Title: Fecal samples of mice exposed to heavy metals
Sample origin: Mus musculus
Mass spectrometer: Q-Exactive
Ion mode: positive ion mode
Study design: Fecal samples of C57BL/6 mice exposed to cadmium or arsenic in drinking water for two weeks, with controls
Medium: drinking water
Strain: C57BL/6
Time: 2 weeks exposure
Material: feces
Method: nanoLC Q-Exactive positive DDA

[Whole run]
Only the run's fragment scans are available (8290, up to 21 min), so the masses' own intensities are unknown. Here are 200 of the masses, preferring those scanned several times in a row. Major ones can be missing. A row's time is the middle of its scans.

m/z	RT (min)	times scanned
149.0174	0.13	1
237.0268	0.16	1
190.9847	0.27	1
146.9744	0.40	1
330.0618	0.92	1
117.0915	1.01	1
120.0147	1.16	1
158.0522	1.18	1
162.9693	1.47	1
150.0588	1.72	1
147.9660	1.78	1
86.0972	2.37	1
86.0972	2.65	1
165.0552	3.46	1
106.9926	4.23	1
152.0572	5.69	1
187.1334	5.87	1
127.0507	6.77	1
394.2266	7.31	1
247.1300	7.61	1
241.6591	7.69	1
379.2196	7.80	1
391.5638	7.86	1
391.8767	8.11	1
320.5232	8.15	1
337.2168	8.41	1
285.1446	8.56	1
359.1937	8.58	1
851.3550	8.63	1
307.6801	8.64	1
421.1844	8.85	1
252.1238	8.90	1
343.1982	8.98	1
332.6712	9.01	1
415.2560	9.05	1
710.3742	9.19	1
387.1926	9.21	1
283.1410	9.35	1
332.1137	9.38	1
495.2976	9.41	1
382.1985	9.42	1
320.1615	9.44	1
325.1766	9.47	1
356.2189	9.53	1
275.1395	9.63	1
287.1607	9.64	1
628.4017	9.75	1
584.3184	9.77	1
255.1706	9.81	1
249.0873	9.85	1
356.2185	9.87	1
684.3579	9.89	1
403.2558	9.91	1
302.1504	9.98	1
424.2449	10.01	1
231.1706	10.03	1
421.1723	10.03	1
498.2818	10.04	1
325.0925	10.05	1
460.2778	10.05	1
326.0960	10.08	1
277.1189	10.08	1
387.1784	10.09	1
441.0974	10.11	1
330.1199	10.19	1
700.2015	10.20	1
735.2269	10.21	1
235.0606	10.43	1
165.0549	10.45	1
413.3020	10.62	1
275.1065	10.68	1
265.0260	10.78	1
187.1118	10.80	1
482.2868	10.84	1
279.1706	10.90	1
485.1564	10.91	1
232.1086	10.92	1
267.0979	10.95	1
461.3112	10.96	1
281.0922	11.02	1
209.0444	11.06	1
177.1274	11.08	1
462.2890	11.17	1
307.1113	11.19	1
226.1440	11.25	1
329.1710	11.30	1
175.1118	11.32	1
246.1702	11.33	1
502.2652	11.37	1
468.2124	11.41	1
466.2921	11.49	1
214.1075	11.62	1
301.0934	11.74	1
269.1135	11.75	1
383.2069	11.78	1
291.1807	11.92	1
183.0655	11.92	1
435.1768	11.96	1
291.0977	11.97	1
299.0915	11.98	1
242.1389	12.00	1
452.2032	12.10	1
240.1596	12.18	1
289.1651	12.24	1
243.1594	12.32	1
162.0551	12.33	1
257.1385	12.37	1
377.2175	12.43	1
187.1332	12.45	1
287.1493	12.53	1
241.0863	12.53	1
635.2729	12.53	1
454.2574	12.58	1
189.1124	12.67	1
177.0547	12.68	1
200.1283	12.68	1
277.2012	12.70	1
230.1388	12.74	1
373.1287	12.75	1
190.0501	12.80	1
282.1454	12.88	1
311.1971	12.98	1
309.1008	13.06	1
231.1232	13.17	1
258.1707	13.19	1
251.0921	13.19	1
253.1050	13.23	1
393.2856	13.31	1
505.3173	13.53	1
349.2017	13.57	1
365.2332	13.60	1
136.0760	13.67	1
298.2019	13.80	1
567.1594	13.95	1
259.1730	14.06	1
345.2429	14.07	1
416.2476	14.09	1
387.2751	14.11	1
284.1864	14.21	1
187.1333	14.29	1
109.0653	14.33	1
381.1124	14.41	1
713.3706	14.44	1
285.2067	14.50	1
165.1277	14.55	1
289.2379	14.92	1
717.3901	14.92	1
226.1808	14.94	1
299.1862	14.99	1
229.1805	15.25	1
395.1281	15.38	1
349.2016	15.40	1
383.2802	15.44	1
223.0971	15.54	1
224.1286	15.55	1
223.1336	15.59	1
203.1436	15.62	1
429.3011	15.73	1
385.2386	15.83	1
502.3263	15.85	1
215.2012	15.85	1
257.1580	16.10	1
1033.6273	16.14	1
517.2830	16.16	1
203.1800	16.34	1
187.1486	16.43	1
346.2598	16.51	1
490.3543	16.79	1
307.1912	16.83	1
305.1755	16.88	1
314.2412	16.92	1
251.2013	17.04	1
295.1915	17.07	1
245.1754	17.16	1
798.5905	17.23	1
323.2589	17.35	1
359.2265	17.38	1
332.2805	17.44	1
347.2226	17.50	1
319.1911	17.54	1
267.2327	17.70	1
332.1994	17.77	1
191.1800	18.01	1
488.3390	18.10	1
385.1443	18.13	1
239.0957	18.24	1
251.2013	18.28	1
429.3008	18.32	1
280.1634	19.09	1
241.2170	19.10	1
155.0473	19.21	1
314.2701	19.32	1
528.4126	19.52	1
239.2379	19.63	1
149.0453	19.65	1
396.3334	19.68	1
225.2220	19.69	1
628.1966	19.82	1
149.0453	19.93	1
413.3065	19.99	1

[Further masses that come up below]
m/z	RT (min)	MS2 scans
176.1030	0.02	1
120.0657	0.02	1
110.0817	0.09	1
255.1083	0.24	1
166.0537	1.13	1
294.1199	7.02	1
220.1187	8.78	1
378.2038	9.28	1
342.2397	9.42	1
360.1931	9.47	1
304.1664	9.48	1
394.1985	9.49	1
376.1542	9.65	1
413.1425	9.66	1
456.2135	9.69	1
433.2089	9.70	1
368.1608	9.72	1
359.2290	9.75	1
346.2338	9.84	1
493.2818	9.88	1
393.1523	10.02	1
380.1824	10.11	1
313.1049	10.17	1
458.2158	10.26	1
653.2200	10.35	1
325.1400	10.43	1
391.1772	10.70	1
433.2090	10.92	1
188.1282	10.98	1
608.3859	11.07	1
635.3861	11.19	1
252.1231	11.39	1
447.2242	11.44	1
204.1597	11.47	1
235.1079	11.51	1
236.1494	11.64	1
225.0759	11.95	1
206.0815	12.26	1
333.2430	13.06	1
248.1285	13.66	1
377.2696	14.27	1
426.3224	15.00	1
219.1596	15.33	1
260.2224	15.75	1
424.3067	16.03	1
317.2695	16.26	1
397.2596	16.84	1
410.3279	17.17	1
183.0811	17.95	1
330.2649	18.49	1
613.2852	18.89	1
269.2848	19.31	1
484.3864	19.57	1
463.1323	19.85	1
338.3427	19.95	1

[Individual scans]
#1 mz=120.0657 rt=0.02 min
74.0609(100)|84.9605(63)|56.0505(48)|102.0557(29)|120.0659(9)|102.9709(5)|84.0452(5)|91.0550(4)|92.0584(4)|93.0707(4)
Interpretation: [M+H]+ of C4H9NO3; best candidate, uncertain: threonine, CC(O)C(N)C(=O)O. Likely class: Carboxylic acids and derivatives.
Fragment ions:
- 56.0505 C3H6N+ (loss of CH2O2 + H2O)
- 74.0609 C3H8NO+ (loss of CH2O2)
- 84.0452 C4H6NO+ (loss of 2 H2O)
- 102.0557 C4H8NO2+ (loss of H2O)
- 120.0659 precursor
Structure candidates for C4H9NO3 [M+H]+, most likely first:
- threonine, CC(O)C(N)C(=O)O (58%)
- N-(1,2-dihydroxypropyl)formamide, CC(O)C(O)NC=O (4%)
- Homoserine, NC(CCO)C(=O)O (3%)
- N-(1,1-dihydroxypropan-2-yl)formamide, CC(NC=O)C(O)O (3%)
- 1-amino-1,3-dihydroxybutan-2-one, CC(O)C(=O)C(N)O (3%)
- something else (29%)

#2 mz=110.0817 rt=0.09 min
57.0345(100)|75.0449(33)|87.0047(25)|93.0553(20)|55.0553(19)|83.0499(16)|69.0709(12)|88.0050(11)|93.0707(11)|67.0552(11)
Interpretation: [M+NH4]+ of C3H8O3; best candidate, uncertain: Glycerol, OCC(O)CO.
Fragment ions:
- 57.0345 C3H5O+ (loss of 2 H2O + NH3)
- 75.0449 C3H7O2+ (loss of H2O + NH3)
- 93.0553 C3H9O3+ (loss of NH3)
Structure candidates for C3H8O3 [M+NH4]+, most likely first:
- Glycerol, OCC(O)CO (53%)
- something else (47%)

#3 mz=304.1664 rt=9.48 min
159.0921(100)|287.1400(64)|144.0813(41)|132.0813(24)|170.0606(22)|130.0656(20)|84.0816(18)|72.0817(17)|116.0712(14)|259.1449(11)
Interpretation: [M+H]+ of C16H21N3O3; probably tryptophylvaline, CC(C)C(NC(=O)C(N)Cc1c[nH]c2ccccc12)C(=O)O or a near isomer. Likely class: Carboxylic acids and derivatives.
Fragment ions:
- 72.0817 C4H10N+
- 84.0816 C5H10N+
- 116.0712 C5H10NO2+ (loss of C11H12N2O)
- 130.0656 C9H8N+ (loss of C7H14N2O3)
- 132.0813 C9H10N+ (loss of C7H12N2O3)
- 144.0813 C10H10N+ (loss of C6H12N2O3)
- 159.0921 C10H11N2+ (loss of C6H11NO3)
- 170.0606 C11H8NO+ (loss of C5H14N2O2)
- 259.1449 C15H19N2O2+ (loss of CH3NO)
- 287.1400 C16H19N2O3+ (loss of NH3)

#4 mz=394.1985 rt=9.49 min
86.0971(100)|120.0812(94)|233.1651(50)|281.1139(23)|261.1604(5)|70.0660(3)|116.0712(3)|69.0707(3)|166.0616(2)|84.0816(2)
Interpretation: Tentatively Ile-Phe-Asp, CCC(C)C(N)C(=O)NC(Cc1ccccc1)C(=O)NC(CC(=O)O)C(=O)O or a related isomer (C19H27N3O6, [M+H]+). Likely class: Carboxylic acids and derivatives.
Fragment ions:
- 86.0971 C5H12N+
- 120.0812 C8H10N+
- 233.1651 C14H21N2O+ (loss of C5H7NO5)
- 261.1604 C15H21N2O2+ (loss of C4H7NO4)
- 281.1139 C13H17N2O5+ (loss of C6H11NO)

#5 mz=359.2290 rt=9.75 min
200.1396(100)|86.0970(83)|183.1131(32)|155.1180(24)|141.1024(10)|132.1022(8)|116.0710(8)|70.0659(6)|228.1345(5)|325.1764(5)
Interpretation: Tentatively Asn-Leu-Ile, CCC(C)C(NC(=O)C(CC(C)C)NC(=O)C(N)CC(N)=O)C(=O)O or a related isomer (C16H30N4O5, [M+H]+). Likely class: Polypeptides.
Fragment ions:
- 70.0659 C4H8N+
- 86.0970 C5H12N+
- 116.0710 C5H10NO2+
- 132.1022 C6H14NO2+
- 141.1024 C7H13N2O+
- 155.1180 C8H15N2O+
- 183.1131 C9H15N2O2+ (loss of C7H16N2O3)
- 200.1396 C9H18N3O2+ (loss of C7H13NO3)
- 228.1345 C10H18N3O3+ (loss of C6H13NO2)

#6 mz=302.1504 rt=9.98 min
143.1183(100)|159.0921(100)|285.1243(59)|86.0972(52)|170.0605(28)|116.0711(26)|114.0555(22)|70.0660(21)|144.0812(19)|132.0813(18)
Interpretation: [M+H]+ of C16H19N3O3; probably trp-pro, NC(Cc1c[nH]c2ccccc12)C(=O)N1CCCC1C(=O)O or a near isomer. Likely class: Carboxylic acids and derivatives.
Fragment ions:
- 70.0660 C4H8N+
- 86.0972 C5H12N+
- 114.0555 C5H8NO2+ (loss of C11H12N2O)
- 116.0711 C5H10NO2+ (loss of C11H10N2O)
- 132.0813 C9H10N+ (loss of C7H10N2O3)
- 143.1183 C7H15N2O+ (loss of C9H5NO2)
- 144.0812 C10H10N+ (loss of C6H10N2O3)
- 159.0921 C10H11N2+ (loss of C6H9NO3)
- 170.0605 C11H8NO+ (loss of C5H12N2O2)
- 285.1243 C16H17N2O3+ (loss of NH3)

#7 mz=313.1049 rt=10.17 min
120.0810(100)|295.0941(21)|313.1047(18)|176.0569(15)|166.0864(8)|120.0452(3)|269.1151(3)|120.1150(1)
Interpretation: Likely Pteroic acid, Nc1nc(O)c2nc(CNc3ccc(C(=O)O)cc3)cnc2n1 (C14H12N6O3, [M+H]+). Likely class: Pteridines and derivatives.
Fragment ions:
- 120.0810 C8H10N+ (loss of C6H3N5O3)
- 176.0569 C7H6N5O+ (*Cc1cnc2nc(N)nc(O)c2n1)
- 295.0941 C14H11N6O2+ (loss of H2O)
- 313.1047 precursor
Structure candidates for C14H12N6O3 [M+H]+, most likely first:
- Pteroic acid, Nc1nc(O)c2nc(CNc3ccc(C(=O)O)cc3)cnc2n1 (88%)
- something else (12%)

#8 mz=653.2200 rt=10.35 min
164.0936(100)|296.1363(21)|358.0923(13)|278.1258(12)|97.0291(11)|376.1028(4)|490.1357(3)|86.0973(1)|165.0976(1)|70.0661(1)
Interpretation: Tentatively CN(C)c1ncnc2c1ncn2C1OC(COP(=O)(O)OCC2OC(n3cnc4c(N(C)C)ncnc43)C(O)C2O)C(O)C1O or a related isomer (C24H33N10O10P, [M+H]+). Likely class: Purine nucleotides.
Fragment ions:
- 97.0291 C5H5O2+
Structure candidates for C24H33N10O10P [M+H]+, most likely first:
- CN(C)c1ncnc2c1ncn2C1OC(COP(=O)(O)OCC2OC(n3cnc4c(N(C)C)ncnc43)C(O)C2O)C(O)C1O (35%)
- CN(C)c1ncnc2c1ncn2C1OC(COP(=O)(O)OC2C(CO)OC(n3cnc4c(N(C)C)ncnc43)C2O)C(O)C1O (in silico) (5%)
- CN(C)c1ncnc2c1ncn2C1OC(COP(=O)(O)OC2C(O)C(CO)OC2n2cnc3c(N(C)C)ncnc32)C(O)C1O (in silico) (5%)
- something else (55%)

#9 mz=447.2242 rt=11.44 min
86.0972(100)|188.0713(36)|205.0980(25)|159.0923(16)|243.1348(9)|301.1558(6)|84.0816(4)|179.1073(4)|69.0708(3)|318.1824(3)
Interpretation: Level 3: C22H30N4O6 | [M+H]+ | Neogen or isomer | CCC(C)C(N)C(=O)NC(CCC(=O)O)C(=O)NC(Cc1c[nH]c2ccccc12)C(=O)O.
Fragment ions:
- 69.0708 C5H9+
- 86.0972 C5H12N+
- 159.0923 C10H11N2+
- 188.0713 C11H10NO2+
- 205.0980 C11H13N2O2+
- 243.1348 C11H19N2O4+

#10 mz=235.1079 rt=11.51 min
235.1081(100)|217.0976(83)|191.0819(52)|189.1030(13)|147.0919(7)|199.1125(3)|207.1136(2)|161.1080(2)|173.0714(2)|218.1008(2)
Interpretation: [M+H]+ of C12H14N2O3; best candidate, uncertain: 4-(2-hydroxyethyl)-6,7-dimethyl-1H-quinoxaline-2,3-dione, Cc1cc2[nH]c(=O)c(=O)n(CCO)c2cc1C.
Fragment ions:
- 147.0919 C9H11N2+ (loss of C3H4O3)
- 189.1030 C11H13N2O+ (loss of CH2O2)
- 191.0819 C10H11N2O2+ (loss of C2H4O)
- 217.0976 C12H13N2O2+ (loss of H2O)
- 235.1081 precursor
Structure candidates for C12H14N2O3 [M+H]+, most likely first:
- 4-(2-hydroxyethyl)-6,7-dimethyl-1H-quinoxaline-2,3-dione, Cc1cc2[nH]c(=O)c(=O)n(CCO)c2cc1C (56%)
- something else (44%)

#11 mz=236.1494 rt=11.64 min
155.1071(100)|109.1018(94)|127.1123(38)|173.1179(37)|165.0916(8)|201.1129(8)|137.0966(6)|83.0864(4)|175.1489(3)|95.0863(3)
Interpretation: [M+NH4]+ of C10H18O5; best candidate, uncertain: 2-Hydroxydecanedioic acid, O=C(O)CCCCCCCC(O)C(=O)O.
Fragment ions:
- 109.1018 C8H13+
- 127.1123 C8H15O+ (loss of C2H7NO4)
- 137.0966 C9H13O+
- 155.1071 C9H15O2+
- 165.0916 C10H13O2+
- 173.1179 C9H17O3+ (loss of CH5NO2)
- 201.1129 C10H17O4+ (loss of H2O + NH3)
Structure candidates for C10H18O5 [M+NH4]+, most likely first:
- 2-Hydroxydecanedioic acid, O=C(O)CCCCCCCC(O)C(=O)O (51%)
- something else (49%)

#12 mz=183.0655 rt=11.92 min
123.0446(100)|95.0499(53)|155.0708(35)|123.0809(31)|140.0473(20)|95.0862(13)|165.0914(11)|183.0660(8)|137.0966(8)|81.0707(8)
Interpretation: Tentatively Syringaldehyde, COc1cc(C=O)cc(OC)c1O or a related isomer (C9H10O4, [M+H]+). Likely class: Phenols.
Fragment ions:
- 81.0707 C6H9+ (loss of C3H2O4)
- 95.0499 C6H7O+ (loss of C3H4O3)
- 95.0862 C7H11+ (loss of C2O4)
- 123.0446 C7H7O2+ (loss of C2H4O2)
- 140.0473 C7H8O3+•
- 155.0708 C8H11O3+ (loss of CO)
- 183.0660 precursor

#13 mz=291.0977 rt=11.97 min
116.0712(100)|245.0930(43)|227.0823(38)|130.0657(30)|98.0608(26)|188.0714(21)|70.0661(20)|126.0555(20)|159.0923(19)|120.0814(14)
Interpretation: [M+H]+ of C14H14N2O5; probably Malonyltryptophan, O=C(O)CC(=O)NC(Cc1c[nH]c2ccccc12)C(=O)O or a near isomer.
Fragment ions:
- 70.0661 C4H8N+
- 98.0608 C5H8NO+ (loss of C9H7NO4)
- 116.0712 C5H10NO2+ (loss of C9H5NO3)
- 120.0814 C8H10N+ (loss of C6H5NO5)
- 126.0555 C6H8NO2+ (loss of C8H7NO3)
- 130.0657 C9H8N+ (loss of C5H7NO5)
- 159.0923 C10H11N2+ (loss of C4H4O5)
- 188.0714 C11H10NO2+ (loss of C3H5NO3)
- 227.0823 C13H11N2O2+ (loss of CH2O2 + H2O)
- 245.0930 C13H13N2O3+ (loss of CH2O2)
Structure candidates for C14H14N2O5 [M+H]+, most likely first:
- Malonyltryptophan, O=C(O)CC(=O)NC(Cc1c[nH]c2ccccc12)C(=O)O (14%)
- something else (86%)

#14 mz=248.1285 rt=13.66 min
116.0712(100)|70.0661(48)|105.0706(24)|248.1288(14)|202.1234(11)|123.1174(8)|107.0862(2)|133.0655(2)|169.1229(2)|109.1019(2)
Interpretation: C14H17NO3, [M+H]+, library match (level 2). SMILES c1cccc(CCC(=O)N2CCCC2C(=O)O)c1.
Fragment ions:
- 70.0661 C4H8N+ pyrrolinium (proline/pyrrolidine immonium)
- 105.0706 C8H9+ (*CCc1ccccc1)
- 116.0712 C5H10NO2+ (*N1CCCC1C(=O)O)
- 133.0655 C9H9O+ (*C(=O)CCc1ccccc1)
- 202.1234 C13H16NO+ (loss of CH2O2)
- 248.1288 precursor

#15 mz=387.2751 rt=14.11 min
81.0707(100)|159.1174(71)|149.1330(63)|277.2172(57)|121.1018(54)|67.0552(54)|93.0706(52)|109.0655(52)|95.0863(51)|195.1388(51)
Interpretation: A weak lead: MG 18:2;O2, C21H38O6, [M+H]+.
Fragment ions:
- 67.0552 C5H7+
- 81.0707 C6H9+
- 93.0706 C7H9+
- 95.0863 C7H11+
- 109.0655 C7H9O+
- 121.1018 C9H13+
- 149.1330 C11H17+
- 159.1174 C12H15+
- 195.1388 C12H19O2+ (loss of C9H20O4)
- 277.2172 C18H29O2+

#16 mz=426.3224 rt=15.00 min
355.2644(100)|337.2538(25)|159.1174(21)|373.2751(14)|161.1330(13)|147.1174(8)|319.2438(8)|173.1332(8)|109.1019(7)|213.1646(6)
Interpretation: Likely Muricholic acid, CC(CCC(=O)O)C1CCC2C3C(O)C(O)C4CC(O)CCC4(C)C3CCC12C (C24H40O5, [M+NH4]+). Likely class: Steroids and steroid derivatives.
Fragment ions:
- 109.1019 C8H13+
- 147.1174 C11H15+
- 159.1174 C12H15+
- 161.1330 C12H17+
- 173.1332 C13H17+
- 213.1646 C16H21+
- 337.2538 C24H33O+
- 355.2644 C24H35O2+
- 373.2751 C24H37O3+ (loss of 2 H2O + NH3)
Structure candidates for C24H40O5 [M+NH4]+, most likely first:
- Muricholic acid, CC(CCC(=O)O)C1CCC2C3C(O)C(O)C4CC(O)CCC4(C)C3CCC12C (72%)
- CC(CCC(=O)O)C1CCC2C3C(O)CC4CC(O)CCC4(C)C3C(O)CC12C (5%)
- something else (23%)

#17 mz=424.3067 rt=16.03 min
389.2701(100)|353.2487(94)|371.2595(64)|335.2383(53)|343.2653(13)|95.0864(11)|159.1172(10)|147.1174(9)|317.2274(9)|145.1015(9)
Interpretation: [M+NH4]+ of C24H38O5; probably CC(CCC(=O)O)C1CCC2C3C(=O)C(O)C4CC(O)CCC4(C)C3CCC12C or a near isomer. Likely class: Steroids and steroid derivatives.
Fragment ions:
- 95.0864 C7H11+
- 145.1015 C11H13+
- 147.1174 C11H15+
- 159.1172 C12H15+
- 335.2383 C24H31O+
- 343.2653 C23H35O2+
- 353.2487 C24H33O2+
- 371.2595 C24H35O3+ (loss of 2 H2O + NH3)
- 389.2701 C24H37O4+ (loss of H2O + NH3)
Structure candidates for C24H38O5 [M+NH4]+, most likely first:
- CC(CCC(=O)O)C1CCC2C3C(=O)C(O)C4CC(O)CCC4(C)C3CCC12C (14%)
- something else (86%)

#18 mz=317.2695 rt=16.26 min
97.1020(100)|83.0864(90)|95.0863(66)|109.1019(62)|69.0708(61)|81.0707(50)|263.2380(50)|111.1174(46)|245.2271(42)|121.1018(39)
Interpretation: [M+H]+ of C18H36O4; probably 9,10-Dihydroxystearic acid, CCCCCCCCC(O)C(O)CCCCCCCC(=O)O or a near isomer. Likely class: Fatty Acyls.
Fragment ions:
- 69.0708 C5H9+
- 81.0707 C6H9+
- 83.0864 C6H11+
- 95.0863 C7H11+
- 97.1020 C7H13+
- 109.1019 C8H13+
- 111.1174 C8H15+
- 121.1018 C9H13+
- 245.2271 C18H29+
- 263.2380 C18H31O+ (loss of 3 H2O)

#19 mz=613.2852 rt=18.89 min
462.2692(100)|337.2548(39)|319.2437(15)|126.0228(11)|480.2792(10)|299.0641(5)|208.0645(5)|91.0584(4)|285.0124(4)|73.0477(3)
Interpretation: Tentatively 3-Sulfocholyltaurine, CC(CCC(=O)NCCS(=O)(=O)O)C1CCC2C3C(O)CC4CC(OS(=O)(=O)O)CCC4(C)C3CC(O)C12C or a related isomer (C26H45NO10S2, [M+NH4]+). Likely class: Steroids and steroid derivatives.
Fragment ions:
- 91.0584 C4H11S+
- 126.0228 C2H8NO3S+
- 208.0645 C7H14NO4S+
Structure candidates for C26H45NO10S2 [M+NH4]+, most likely first:
- 3-Sulfocholyltaurine, CC(CCC(=O)NCCS(=O)(=O)O)C1CCC2C3C(O)CC4CC(OS(=O)(=O)O)CCC4(C)C3CC(O)C12C (27%)
- CC(CCC(=O)NCCS(=O)(=O)O)C1CCC2C3C(OS(=O)(=O)O)CC4CC(O)CCC4(C)C3CC(O)C12C (14%)
- CC(CCC(=O)NCCS(=O)(=O)O)C1CCC2C3C(O)CC4CC(O)CCC4(C)C3CC(OS(=O)(=O)O)C12C (in silico) (3%)
- something else (56%)

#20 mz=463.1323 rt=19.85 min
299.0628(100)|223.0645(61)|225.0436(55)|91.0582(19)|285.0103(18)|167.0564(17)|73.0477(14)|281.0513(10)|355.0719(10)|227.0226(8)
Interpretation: Level 2: C23H25F3N2O5S | [M+H-2H2O]+ | C(F)(F)(F)Oc1ccc(N2CC(C)N(S(=O)(=O)c3cccc4c3CC(C(=O)O)C4)C(C)C2)cc1 No standard was run, so an isomer is possible.
Fragment ions:
- 91.0582 C4H11S+
- 299.0628 C16H13NO3S+•

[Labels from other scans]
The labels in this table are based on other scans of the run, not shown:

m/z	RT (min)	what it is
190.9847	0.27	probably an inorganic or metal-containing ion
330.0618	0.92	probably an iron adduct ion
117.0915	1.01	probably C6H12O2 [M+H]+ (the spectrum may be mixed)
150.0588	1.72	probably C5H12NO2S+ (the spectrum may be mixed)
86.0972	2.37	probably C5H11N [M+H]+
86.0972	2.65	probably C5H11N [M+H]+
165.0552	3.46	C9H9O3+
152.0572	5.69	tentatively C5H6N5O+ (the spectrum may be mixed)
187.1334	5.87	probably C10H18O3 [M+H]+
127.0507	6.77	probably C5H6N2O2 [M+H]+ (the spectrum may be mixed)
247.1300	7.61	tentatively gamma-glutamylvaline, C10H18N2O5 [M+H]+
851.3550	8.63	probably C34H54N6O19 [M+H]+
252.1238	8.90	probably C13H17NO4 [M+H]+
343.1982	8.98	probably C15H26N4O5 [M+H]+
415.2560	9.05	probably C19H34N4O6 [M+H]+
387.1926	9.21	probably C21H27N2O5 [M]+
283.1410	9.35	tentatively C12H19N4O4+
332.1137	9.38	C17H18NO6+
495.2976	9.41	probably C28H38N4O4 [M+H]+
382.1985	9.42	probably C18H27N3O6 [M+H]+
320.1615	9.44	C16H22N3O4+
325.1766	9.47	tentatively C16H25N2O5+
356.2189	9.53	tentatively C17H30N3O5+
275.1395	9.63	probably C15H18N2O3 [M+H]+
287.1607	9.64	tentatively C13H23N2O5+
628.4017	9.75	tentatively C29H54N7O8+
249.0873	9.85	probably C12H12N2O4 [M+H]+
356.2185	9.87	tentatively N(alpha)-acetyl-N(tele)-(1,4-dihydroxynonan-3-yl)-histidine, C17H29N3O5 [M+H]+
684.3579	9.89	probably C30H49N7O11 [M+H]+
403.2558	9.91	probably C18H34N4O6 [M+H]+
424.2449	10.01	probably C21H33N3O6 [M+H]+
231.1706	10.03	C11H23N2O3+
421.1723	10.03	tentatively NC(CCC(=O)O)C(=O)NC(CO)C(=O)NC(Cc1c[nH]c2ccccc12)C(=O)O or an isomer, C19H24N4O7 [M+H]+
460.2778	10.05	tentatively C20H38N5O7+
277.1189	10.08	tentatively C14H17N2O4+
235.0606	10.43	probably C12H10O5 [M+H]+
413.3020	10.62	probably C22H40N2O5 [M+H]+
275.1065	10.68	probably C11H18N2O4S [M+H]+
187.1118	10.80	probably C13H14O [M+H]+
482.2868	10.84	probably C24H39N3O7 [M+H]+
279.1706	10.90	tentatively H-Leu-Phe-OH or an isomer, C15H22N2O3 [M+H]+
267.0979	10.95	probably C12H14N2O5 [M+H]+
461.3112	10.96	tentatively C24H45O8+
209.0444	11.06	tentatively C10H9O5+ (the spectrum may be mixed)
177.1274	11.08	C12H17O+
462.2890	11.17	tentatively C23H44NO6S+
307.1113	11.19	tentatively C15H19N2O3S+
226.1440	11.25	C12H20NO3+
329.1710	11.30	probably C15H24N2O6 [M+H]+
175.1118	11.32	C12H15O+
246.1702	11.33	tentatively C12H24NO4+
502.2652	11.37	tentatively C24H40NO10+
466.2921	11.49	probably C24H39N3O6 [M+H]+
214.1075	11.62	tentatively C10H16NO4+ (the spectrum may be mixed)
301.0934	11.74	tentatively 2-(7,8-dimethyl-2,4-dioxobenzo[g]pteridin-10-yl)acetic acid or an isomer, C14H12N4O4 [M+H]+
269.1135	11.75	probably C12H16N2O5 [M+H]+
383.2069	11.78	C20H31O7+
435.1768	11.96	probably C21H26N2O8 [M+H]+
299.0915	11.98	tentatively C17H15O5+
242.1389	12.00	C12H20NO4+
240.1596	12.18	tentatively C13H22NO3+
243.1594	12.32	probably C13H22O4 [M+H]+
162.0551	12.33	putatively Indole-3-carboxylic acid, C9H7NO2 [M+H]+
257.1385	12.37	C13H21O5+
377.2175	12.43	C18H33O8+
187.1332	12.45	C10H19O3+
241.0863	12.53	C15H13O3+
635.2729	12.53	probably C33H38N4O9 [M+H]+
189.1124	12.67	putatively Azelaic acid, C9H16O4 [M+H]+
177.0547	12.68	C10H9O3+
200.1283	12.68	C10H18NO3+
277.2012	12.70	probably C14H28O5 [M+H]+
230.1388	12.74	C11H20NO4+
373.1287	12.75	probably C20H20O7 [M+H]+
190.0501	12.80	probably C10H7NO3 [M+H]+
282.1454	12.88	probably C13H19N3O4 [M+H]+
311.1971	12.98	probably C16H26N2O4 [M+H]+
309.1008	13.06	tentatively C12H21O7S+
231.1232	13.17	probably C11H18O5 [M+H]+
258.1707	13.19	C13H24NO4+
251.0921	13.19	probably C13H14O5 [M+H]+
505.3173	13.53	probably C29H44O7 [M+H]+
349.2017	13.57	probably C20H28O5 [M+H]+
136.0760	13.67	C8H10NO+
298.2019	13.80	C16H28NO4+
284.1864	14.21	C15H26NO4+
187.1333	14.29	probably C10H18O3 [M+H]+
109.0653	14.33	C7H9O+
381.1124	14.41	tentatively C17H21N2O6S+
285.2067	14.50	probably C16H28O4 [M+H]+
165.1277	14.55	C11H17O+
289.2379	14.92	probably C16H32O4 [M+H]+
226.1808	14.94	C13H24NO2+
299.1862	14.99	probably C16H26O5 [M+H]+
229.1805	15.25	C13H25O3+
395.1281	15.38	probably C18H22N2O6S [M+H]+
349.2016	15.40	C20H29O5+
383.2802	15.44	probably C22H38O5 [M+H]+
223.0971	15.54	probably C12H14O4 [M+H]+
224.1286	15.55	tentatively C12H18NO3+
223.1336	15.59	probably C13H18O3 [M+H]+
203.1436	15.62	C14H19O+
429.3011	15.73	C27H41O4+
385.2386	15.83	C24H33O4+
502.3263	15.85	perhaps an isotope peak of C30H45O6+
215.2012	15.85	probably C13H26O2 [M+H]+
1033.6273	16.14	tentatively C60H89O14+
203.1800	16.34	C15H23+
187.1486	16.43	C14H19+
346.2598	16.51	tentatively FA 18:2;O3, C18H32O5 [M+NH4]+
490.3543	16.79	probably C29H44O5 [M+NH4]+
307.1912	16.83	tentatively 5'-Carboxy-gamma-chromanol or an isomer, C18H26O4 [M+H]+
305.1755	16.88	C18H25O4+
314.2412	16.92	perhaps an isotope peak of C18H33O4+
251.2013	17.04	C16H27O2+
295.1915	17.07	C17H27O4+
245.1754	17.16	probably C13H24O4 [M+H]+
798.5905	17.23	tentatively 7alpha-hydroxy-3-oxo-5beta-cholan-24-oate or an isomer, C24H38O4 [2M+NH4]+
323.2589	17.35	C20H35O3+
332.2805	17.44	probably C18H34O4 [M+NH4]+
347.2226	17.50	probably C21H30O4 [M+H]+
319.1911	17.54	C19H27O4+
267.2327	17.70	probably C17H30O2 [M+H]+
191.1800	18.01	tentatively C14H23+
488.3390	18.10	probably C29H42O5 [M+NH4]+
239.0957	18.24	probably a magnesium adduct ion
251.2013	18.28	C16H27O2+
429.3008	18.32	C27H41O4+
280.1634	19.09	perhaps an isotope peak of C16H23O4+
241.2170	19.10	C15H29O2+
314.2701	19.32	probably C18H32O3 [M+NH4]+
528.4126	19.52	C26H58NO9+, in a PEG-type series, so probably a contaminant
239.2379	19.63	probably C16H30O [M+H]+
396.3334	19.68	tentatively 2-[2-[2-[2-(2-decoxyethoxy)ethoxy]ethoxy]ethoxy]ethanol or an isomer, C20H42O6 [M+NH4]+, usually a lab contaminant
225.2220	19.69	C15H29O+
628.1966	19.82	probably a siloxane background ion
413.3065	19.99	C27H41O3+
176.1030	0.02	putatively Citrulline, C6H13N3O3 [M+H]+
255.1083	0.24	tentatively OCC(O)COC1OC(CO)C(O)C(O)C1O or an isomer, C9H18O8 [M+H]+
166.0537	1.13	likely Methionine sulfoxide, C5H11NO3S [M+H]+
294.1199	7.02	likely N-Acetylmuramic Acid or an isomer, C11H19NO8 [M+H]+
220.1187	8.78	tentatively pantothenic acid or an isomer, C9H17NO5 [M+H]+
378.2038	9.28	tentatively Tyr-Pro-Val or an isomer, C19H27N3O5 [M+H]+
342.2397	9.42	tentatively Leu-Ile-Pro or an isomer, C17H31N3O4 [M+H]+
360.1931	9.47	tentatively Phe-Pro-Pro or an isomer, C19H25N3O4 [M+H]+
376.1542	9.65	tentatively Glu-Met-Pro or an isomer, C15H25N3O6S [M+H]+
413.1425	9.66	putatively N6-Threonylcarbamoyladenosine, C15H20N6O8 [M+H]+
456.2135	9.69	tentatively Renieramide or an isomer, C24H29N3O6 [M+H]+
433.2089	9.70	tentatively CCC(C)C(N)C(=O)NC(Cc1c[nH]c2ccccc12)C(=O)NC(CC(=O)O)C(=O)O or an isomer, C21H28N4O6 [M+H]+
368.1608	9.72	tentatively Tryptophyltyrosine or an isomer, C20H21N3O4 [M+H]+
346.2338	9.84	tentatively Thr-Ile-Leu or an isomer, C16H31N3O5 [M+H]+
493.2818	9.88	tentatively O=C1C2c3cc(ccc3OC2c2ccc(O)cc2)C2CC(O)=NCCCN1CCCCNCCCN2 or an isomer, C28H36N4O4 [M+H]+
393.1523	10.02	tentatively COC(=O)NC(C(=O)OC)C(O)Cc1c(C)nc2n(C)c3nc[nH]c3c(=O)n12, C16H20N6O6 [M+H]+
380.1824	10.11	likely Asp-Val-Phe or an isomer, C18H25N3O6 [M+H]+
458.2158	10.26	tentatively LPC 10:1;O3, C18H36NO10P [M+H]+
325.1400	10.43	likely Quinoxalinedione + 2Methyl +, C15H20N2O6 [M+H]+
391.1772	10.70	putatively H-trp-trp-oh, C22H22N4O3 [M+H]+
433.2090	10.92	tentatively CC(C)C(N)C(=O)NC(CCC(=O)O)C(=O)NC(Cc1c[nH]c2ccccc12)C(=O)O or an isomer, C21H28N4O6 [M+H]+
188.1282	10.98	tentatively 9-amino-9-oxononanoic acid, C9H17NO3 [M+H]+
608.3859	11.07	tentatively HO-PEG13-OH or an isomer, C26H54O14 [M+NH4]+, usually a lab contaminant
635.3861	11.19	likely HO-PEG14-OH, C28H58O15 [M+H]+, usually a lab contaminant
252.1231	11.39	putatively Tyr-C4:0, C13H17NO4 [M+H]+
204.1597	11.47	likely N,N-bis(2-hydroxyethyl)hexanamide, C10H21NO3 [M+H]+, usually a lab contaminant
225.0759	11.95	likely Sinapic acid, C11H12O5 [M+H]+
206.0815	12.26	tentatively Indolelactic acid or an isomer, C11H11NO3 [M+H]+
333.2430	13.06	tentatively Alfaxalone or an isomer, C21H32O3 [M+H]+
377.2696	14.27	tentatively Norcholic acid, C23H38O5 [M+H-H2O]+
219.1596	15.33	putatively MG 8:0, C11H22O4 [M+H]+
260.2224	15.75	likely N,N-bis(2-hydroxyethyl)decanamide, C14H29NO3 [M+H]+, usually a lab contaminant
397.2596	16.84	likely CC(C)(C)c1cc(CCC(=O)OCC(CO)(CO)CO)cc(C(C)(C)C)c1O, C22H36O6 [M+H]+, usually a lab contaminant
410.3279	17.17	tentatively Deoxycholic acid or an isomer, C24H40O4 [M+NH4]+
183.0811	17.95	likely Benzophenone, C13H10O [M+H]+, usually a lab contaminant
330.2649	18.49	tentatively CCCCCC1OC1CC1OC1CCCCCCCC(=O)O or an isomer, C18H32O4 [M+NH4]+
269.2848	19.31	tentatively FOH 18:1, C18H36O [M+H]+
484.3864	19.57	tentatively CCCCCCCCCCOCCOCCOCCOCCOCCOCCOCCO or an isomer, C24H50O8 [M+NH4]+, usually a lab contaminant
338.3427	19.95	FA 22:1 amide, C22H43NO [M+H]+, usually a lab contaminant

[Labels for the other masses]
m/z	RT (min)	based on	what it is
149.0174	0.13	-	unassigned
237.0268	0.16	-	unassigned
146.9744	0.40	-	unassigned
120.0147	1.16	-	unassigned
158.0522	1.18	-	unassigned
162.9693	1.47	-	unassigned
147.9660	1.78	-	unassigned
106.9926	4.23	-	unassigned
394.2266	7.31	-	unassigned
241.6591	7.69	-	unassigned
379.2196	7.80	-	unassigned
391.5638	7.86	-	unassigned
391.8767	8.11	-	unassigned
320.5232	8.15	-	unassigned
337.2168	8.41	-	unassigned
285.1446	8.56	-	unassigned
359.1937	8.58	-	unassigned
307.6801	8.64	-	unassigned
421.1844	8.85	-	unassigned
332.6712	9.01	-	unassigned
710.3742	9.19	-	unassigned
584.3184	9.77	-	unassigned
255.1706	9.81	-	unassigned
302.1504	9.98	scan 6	likely trp-pro or an isomer, C16H19N3O3 [M+H]+
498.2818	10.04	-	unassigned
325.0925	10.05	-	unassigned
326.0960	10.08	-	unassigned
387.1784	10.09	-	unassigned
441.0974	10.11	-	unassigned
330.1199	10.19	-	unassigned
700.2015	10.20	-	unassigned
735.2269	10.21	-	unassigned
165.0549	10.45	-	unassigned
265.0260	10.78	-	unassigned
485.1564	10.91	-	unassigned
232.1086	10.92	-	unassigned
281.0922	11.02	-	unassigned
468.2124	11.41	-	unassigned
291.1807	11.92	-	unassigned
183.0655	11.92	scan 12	tentatively Syringaldehyde or an isomer, C9H10O4 [M+H]+
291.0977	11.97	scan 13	likely Malonyltryptophan or an isomer, C14H14N2O5 [M+H]+
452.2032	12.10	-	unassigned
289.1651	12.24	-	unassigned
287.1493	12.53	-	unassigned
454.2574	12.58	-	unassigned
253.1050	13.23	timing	probably [M+Na]+ of the molecule that gives 231.1232 (C11H18O5)
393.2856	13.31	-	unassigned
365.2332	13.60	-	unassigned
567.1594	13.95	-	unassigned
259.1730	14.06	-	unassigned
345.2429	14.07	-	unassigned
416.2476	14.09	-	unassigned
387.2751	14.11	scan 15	tentatively MG 18:2;O2, C21H38O6 [M+H]+
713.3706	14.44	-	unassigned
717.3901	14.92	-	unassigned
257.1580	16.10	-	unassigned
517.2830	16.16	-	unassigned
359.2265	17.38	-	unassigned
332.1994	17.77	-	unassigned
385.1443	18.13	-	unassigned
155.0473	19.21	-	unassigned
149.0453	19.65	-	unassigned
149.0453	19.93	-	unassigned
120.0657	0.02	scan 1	tentatively threonine, C4H9NO3 [M+H]+
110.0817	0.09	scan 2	tentatively Glycerol, C3H8O3 [M+NH4]+
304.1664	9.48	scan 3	likely tryptophylvaline or an isomer, C16H21N3O3 [M+H]+
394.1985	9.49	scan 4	tentatively Ile-Phe-Asp or an isomer, C19H27N3O6 [M+H]+
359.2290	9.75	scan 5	tentatively Asn-Leu-Ile or an isomer, C16H30N4O5 [M+H]+
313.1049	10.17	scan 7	likely Pteroic acid, C14H12N6O3 [M+H]+
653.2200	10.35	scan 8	tentatively CN(C)c1ncnc2c1ncn2C1OC(COP(=O)(O)OCC2OC(n3cnc4c(N(C)C)ncnc43)C(O)C2O)C(O)C1O or an isomer, C24H33N10O10P [M+H]+
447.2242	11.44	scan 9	tentatively Neogen or an isomer, C22H30N4O6 [M+H]+
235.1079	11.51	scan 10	tentatively 4-(2-hydroxyethyl)-6,7-dimethyl-1H-quinoxaline-2,3-dione, C12H14N2O3 [M+H]+
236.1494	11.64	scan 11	tentatively 2-Hydroxydecanedioic acid, C10H18O5 [M+NH4]+
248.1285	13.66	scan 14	putatively O=C(O)C1CCCN1C(=O)CCc1ccccc1, C14H17NO3 [M+H]+
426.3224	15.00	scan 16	likely Muricholic acid, C24H40O5 [M+NH4]+
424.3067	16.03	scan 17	likely CC(CCC(=O)O)C1CCC2C3C(=O)C(O)C4CC(O)CCC4(C)C3CCC12C or an isomer, C24H38O5 [M+NH4]+
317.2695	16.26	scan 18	likely 9,10-Dihydroxystearic acid or an isomer, C18H36O4 [M+H]+
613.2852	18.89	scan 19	tentatively 3-Sulfocholyltaurine or an isomer, C26H45NO10S2 [M+NH4]+
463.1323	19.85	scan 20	putatively CC1CN(c2ccc(OC(F)(F)F)cc2)CC(C)N1S(=O)(=O)c1cccc2c1CC(C(=O)O)C2, C23H25F3N2O5S [M+H-2H2O]+

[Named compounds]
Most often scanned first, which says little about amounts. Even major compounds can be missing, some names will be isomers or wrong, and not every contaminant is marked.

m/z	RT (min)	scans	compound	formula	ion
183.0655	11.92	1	tentatively Syringaldehyde or an isomer	C9H10O4	[M+H]+
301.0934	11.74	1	tentatively 2-(7,8-dimethyl-2,4-dioxobenzo[g]pteridin-10-yl)acetic acid or an isomer	C14H12N4O4	[M+H]+
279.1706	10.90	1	tentatively H-Leu-Phe-OH or an isomer	C15H22N2O3	[M+H]+
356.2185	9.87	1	tentatively N(alpha)-acetyl-N(tele)-(1,4-dihydroxynonan-3-yl)-histidine	C17H29N3O5	[M+H]+
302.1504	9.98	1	likely trp-pro or an isomer	C16H19N3O3	[M+H]+
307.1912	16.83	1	tentatively 5'-Carboxy-gamma-chromanol or an isomer	C18H26O4	[M+H]+
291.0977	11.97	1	likely Malonyltryptophan or an isomer	C14H14N2O5	[M+H]+
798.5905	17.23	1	tentatively 7alpha-hydroxy-3-oxo-5beta-cholan-24-oate or an isomer	C24H38O4	[2M+NH4]+
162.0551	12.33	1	putatively Indole-3-carboxylic acid	C9H7NO2	[M+H]+
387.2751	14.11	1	tentatively MG 18:2;O2	C21H38O6	[M+H]+
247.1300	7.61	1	tentatively gamma-glutamylvaline	C10H18N2O5	[M+H]+
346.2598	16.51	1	tentatively FA 18:2;O3	C18H32O5	[M+NH4]+
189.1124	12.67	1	putatively Azelaic acid	C9H16O4	[M+H]+
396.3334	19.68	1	tentatively 2-[2-[2-[2-(2-decoxyethoxy)ethoxy]ethoxy]ethoxy]ethanol or an isomer, usually a lab contaminant	C20H42O6	[M+NH4]+
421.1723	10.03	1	tentatively NC(CCC(=O)O)C(=O)NC(CO)C(=O)NC(Cc1c[nH]c2ccccc12)C(=O)O or an isomer	C19H24N4O7	[M+H]+
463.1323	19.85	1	putatively CC1CN(c2ccc(OC(F)(F)F)cc2)CC(C)N1S(=O)(=O)c1cccc2c1CC(C(=O)O)C2	C23H25F3N2O5S	[M+H-2H2O]+
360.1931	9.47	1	tentatively Phe-Pro-Pro or an isomer	C19H25N3O4	[M+H]+
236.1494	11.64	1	tentatively 2-Hydroxydecanedioic acid	C10H18O5	[M+NH4]+
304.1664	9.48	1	likely tryptophylvaline or an isomer	C16H21N3O3	[M+H]+
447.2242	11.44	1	tentatively Neogen or an isomer	C22H30N4O6	[M+H]+
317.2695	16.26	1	likely 9,10-Dihydroxystearic acid or an isomer	C18H36O4	[M+H]+
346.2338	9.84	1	tentatively Thr-Ile-Leu or an isomer	C16H31N3O5	[M+H]+
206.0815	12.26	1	tentatively Indolelactic acid or an isomer	C11H11NO3	[M+H]+
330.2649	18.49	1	tentatively CCCCCC1OC1CC1OC1CCCCCCCC(=O)O or an isomer	C18H32O4	[M+NH4]+
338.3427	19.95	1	FA 22:1 amide, usually a lab contaminant	C22H43NO	[M+H]+
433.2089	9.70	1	tentatively CCC(C)C(N)C(=O)NC(Cc1c[nH]c2ccccc12)C(=O)NC(CC(=O)O)C(=O)O or an isomer	C21H28N4O6	[M+H]+
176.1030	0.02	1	putatively Citrulline	C6H13N3O3	[M+H]+
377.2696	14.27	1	tentatively Norcholic acid	C23H38O5	[M+H-H2O]+
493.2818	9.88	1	tentatively O=C1C2c3cc(ccc3OC2c2ccc(O)cc2)C2CC(O)=NCCCN1CCCCNCCCN2 or an isomer	C28H36N4O4	[M+H]+
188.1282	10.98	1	tentatively 9-amino-9-oxononanoic acid	C9H17NO3	[M+H]+
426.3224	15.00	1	likely Muricholic acid	C24H40O5	[M+NH4]+
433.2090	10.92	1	tentatively CC(C)C(N)C(=O)NC(CCC(=O)O)C(=O)NC(Cc1c[nH]c2ccccc12)C(=O)O or an isomer	C21H28N4O6	[M+H]+
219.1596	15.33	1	putatively MG 8:0	C11H22O4	[M+H]+
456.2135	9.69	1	tentatively Renieramide or an isomer	C24H29N3O6	[M+H]+
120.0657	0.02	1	tentatively threonine	C4H9NO3	[M+H]+
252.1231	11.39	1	putatively Tyr-C4:0	C13H17NO4	[M+H]+
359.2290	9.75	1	tentatively Asn-Leu-Ile or an isomer	C16H30N4O5	[M+H]+
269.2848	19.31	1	tentatively FOH 18:1	C18H36O	[M+H]+
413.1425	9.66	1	putatively N6-Threonylcarbamoyladenosine	C15H20N6O8	[M+H]+
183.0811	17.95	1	likely Benzophenone, usually a lab contaminant	C13H10O	[M+H]+
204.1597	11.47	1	likely N,N-bis(2-hydroxyethyl)hexanamide, usually a lab contaminant	C10H21NO3	[M+H]+
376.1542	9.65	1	tentatively Glu-Met-Pro or an isomer	C15H25N3O6S	[M+H]+
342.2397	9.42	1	tentatively Leu-Ile-Pro or an isomer	C17H31N3O4	[M+H]+
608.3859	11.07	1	tentatively HO-PEG13-OH or an isomer, usually a lab contaminant	C26H54O14	[M+NH4]+
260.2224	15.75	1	likely N,N-bis(2-hydroxyethyl)decanamide, usually a lab contaminant	C14H29NO3	[M+H]+
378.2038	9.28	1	tentatively Tyr-Pro-Val or an isomer	C19H27N3O5	[M+H]+
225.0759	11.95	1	likely Sinapic acid	C11H12O5	[M+H]+
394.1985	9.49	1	tentatively Ile-Phe-Asp or an isomer	C19H27N3O6	[M+H]+
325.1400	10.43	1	likely Quinoxalinedione + 2Methyl +	C15H20N2O6	[M+H]+
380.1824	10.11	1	likely Asp-Val-Phe or an isomer	C18H25N3O6	[M+H]+
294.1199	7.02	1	likely N-Acetylmuramic Acid or an isomer	C11H19NO8	[M+H]+
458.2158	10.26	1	tentatively LPC 10:1;O3	C18H36NO10P	[M+H]+
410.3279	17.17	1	tentatively Deoxycholic acid or an isomer	C24H40O4	[M+NH4]+
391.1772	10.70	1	putatively H-trp-trp-oh	C22H22N4O3	[M+H]+
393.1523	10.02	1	tentatively COC(=O)NC(C(=O)OC)C(O)Cc1c(C)nc2n(C)c3nc[nH]c3c(=O)n12	C16H20N6O6	[M+H]+
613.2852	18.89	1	tentatively 3-Sulfocholyltaurine or an isomer	C26H45NO10S2	[M+NH4]+
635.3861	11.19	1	likely HO-PEG14-OH, usually a lab contaminant	C28H58O15	[M+H]+
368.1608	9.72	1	tentatively Tryptophyltyrosine or an isomer	C20H21N3O4	[M+H]+
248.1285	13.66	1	putatively O=C(O)C1CCCN1C(=O)CCc1ccccc1	C14H17NO3	[M+H]+
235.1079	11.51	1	tentatively 4-(2-hydroxyethyl)-6,7-dimethyl-1H-quinoxaline-2,3-dione	C12H14N2O3	[M+H]+
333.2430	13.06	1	tentatively Alfaxalone or an isomer	C21H32O3	[M+H]+
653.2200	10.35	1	tentatively CN(C)c1ncnc2c1ncn2C1OC(COP(=O)(O)OCC2OC(n3cnc4c(N(C)C)ncnc43)C(O)C2O)C(O)C1O or an isomer	C24H33N10O10P	[M+H]+
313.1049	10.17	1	likely Pteroic acid	C14H12N6O3	[M+H]+
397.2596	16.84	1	likely CC(C)(C)c1cc(CCC(=O)OCC(CO)(CO)CO)cc(C(C)(C)C)c1O, usually a lab contaminant	C22H36O6	[M+H]+
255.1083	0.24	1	tentatively OCC(O)COC1OC(CO)C(O)C(O)C1O or an isomer	C9H18O8	[M+H]+
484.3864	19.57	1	tentatively CCCCCCCCCCOCCOCCOCCOCCOCCOCCOCCO or an isomer, usually a lab contaminant	C24H50O8	[M+NH4]+
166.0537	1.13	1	likely Methionine sulfoxide	C5H11NO3S	[M+H]+
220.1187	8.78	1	tentatively pantothenic acid or an isomer	C9H17NO5	[M+H]+
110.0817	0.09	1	tentatively Glycerol	C3H8O3	[M+NH4]+
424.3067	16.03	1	likely CC(CCC(=O)O)C1CCC2C3C(=O)C(O)C4CC(O)CCC4(C)C3CCC12C or an isomer	C24H38O5	[M+NH4]+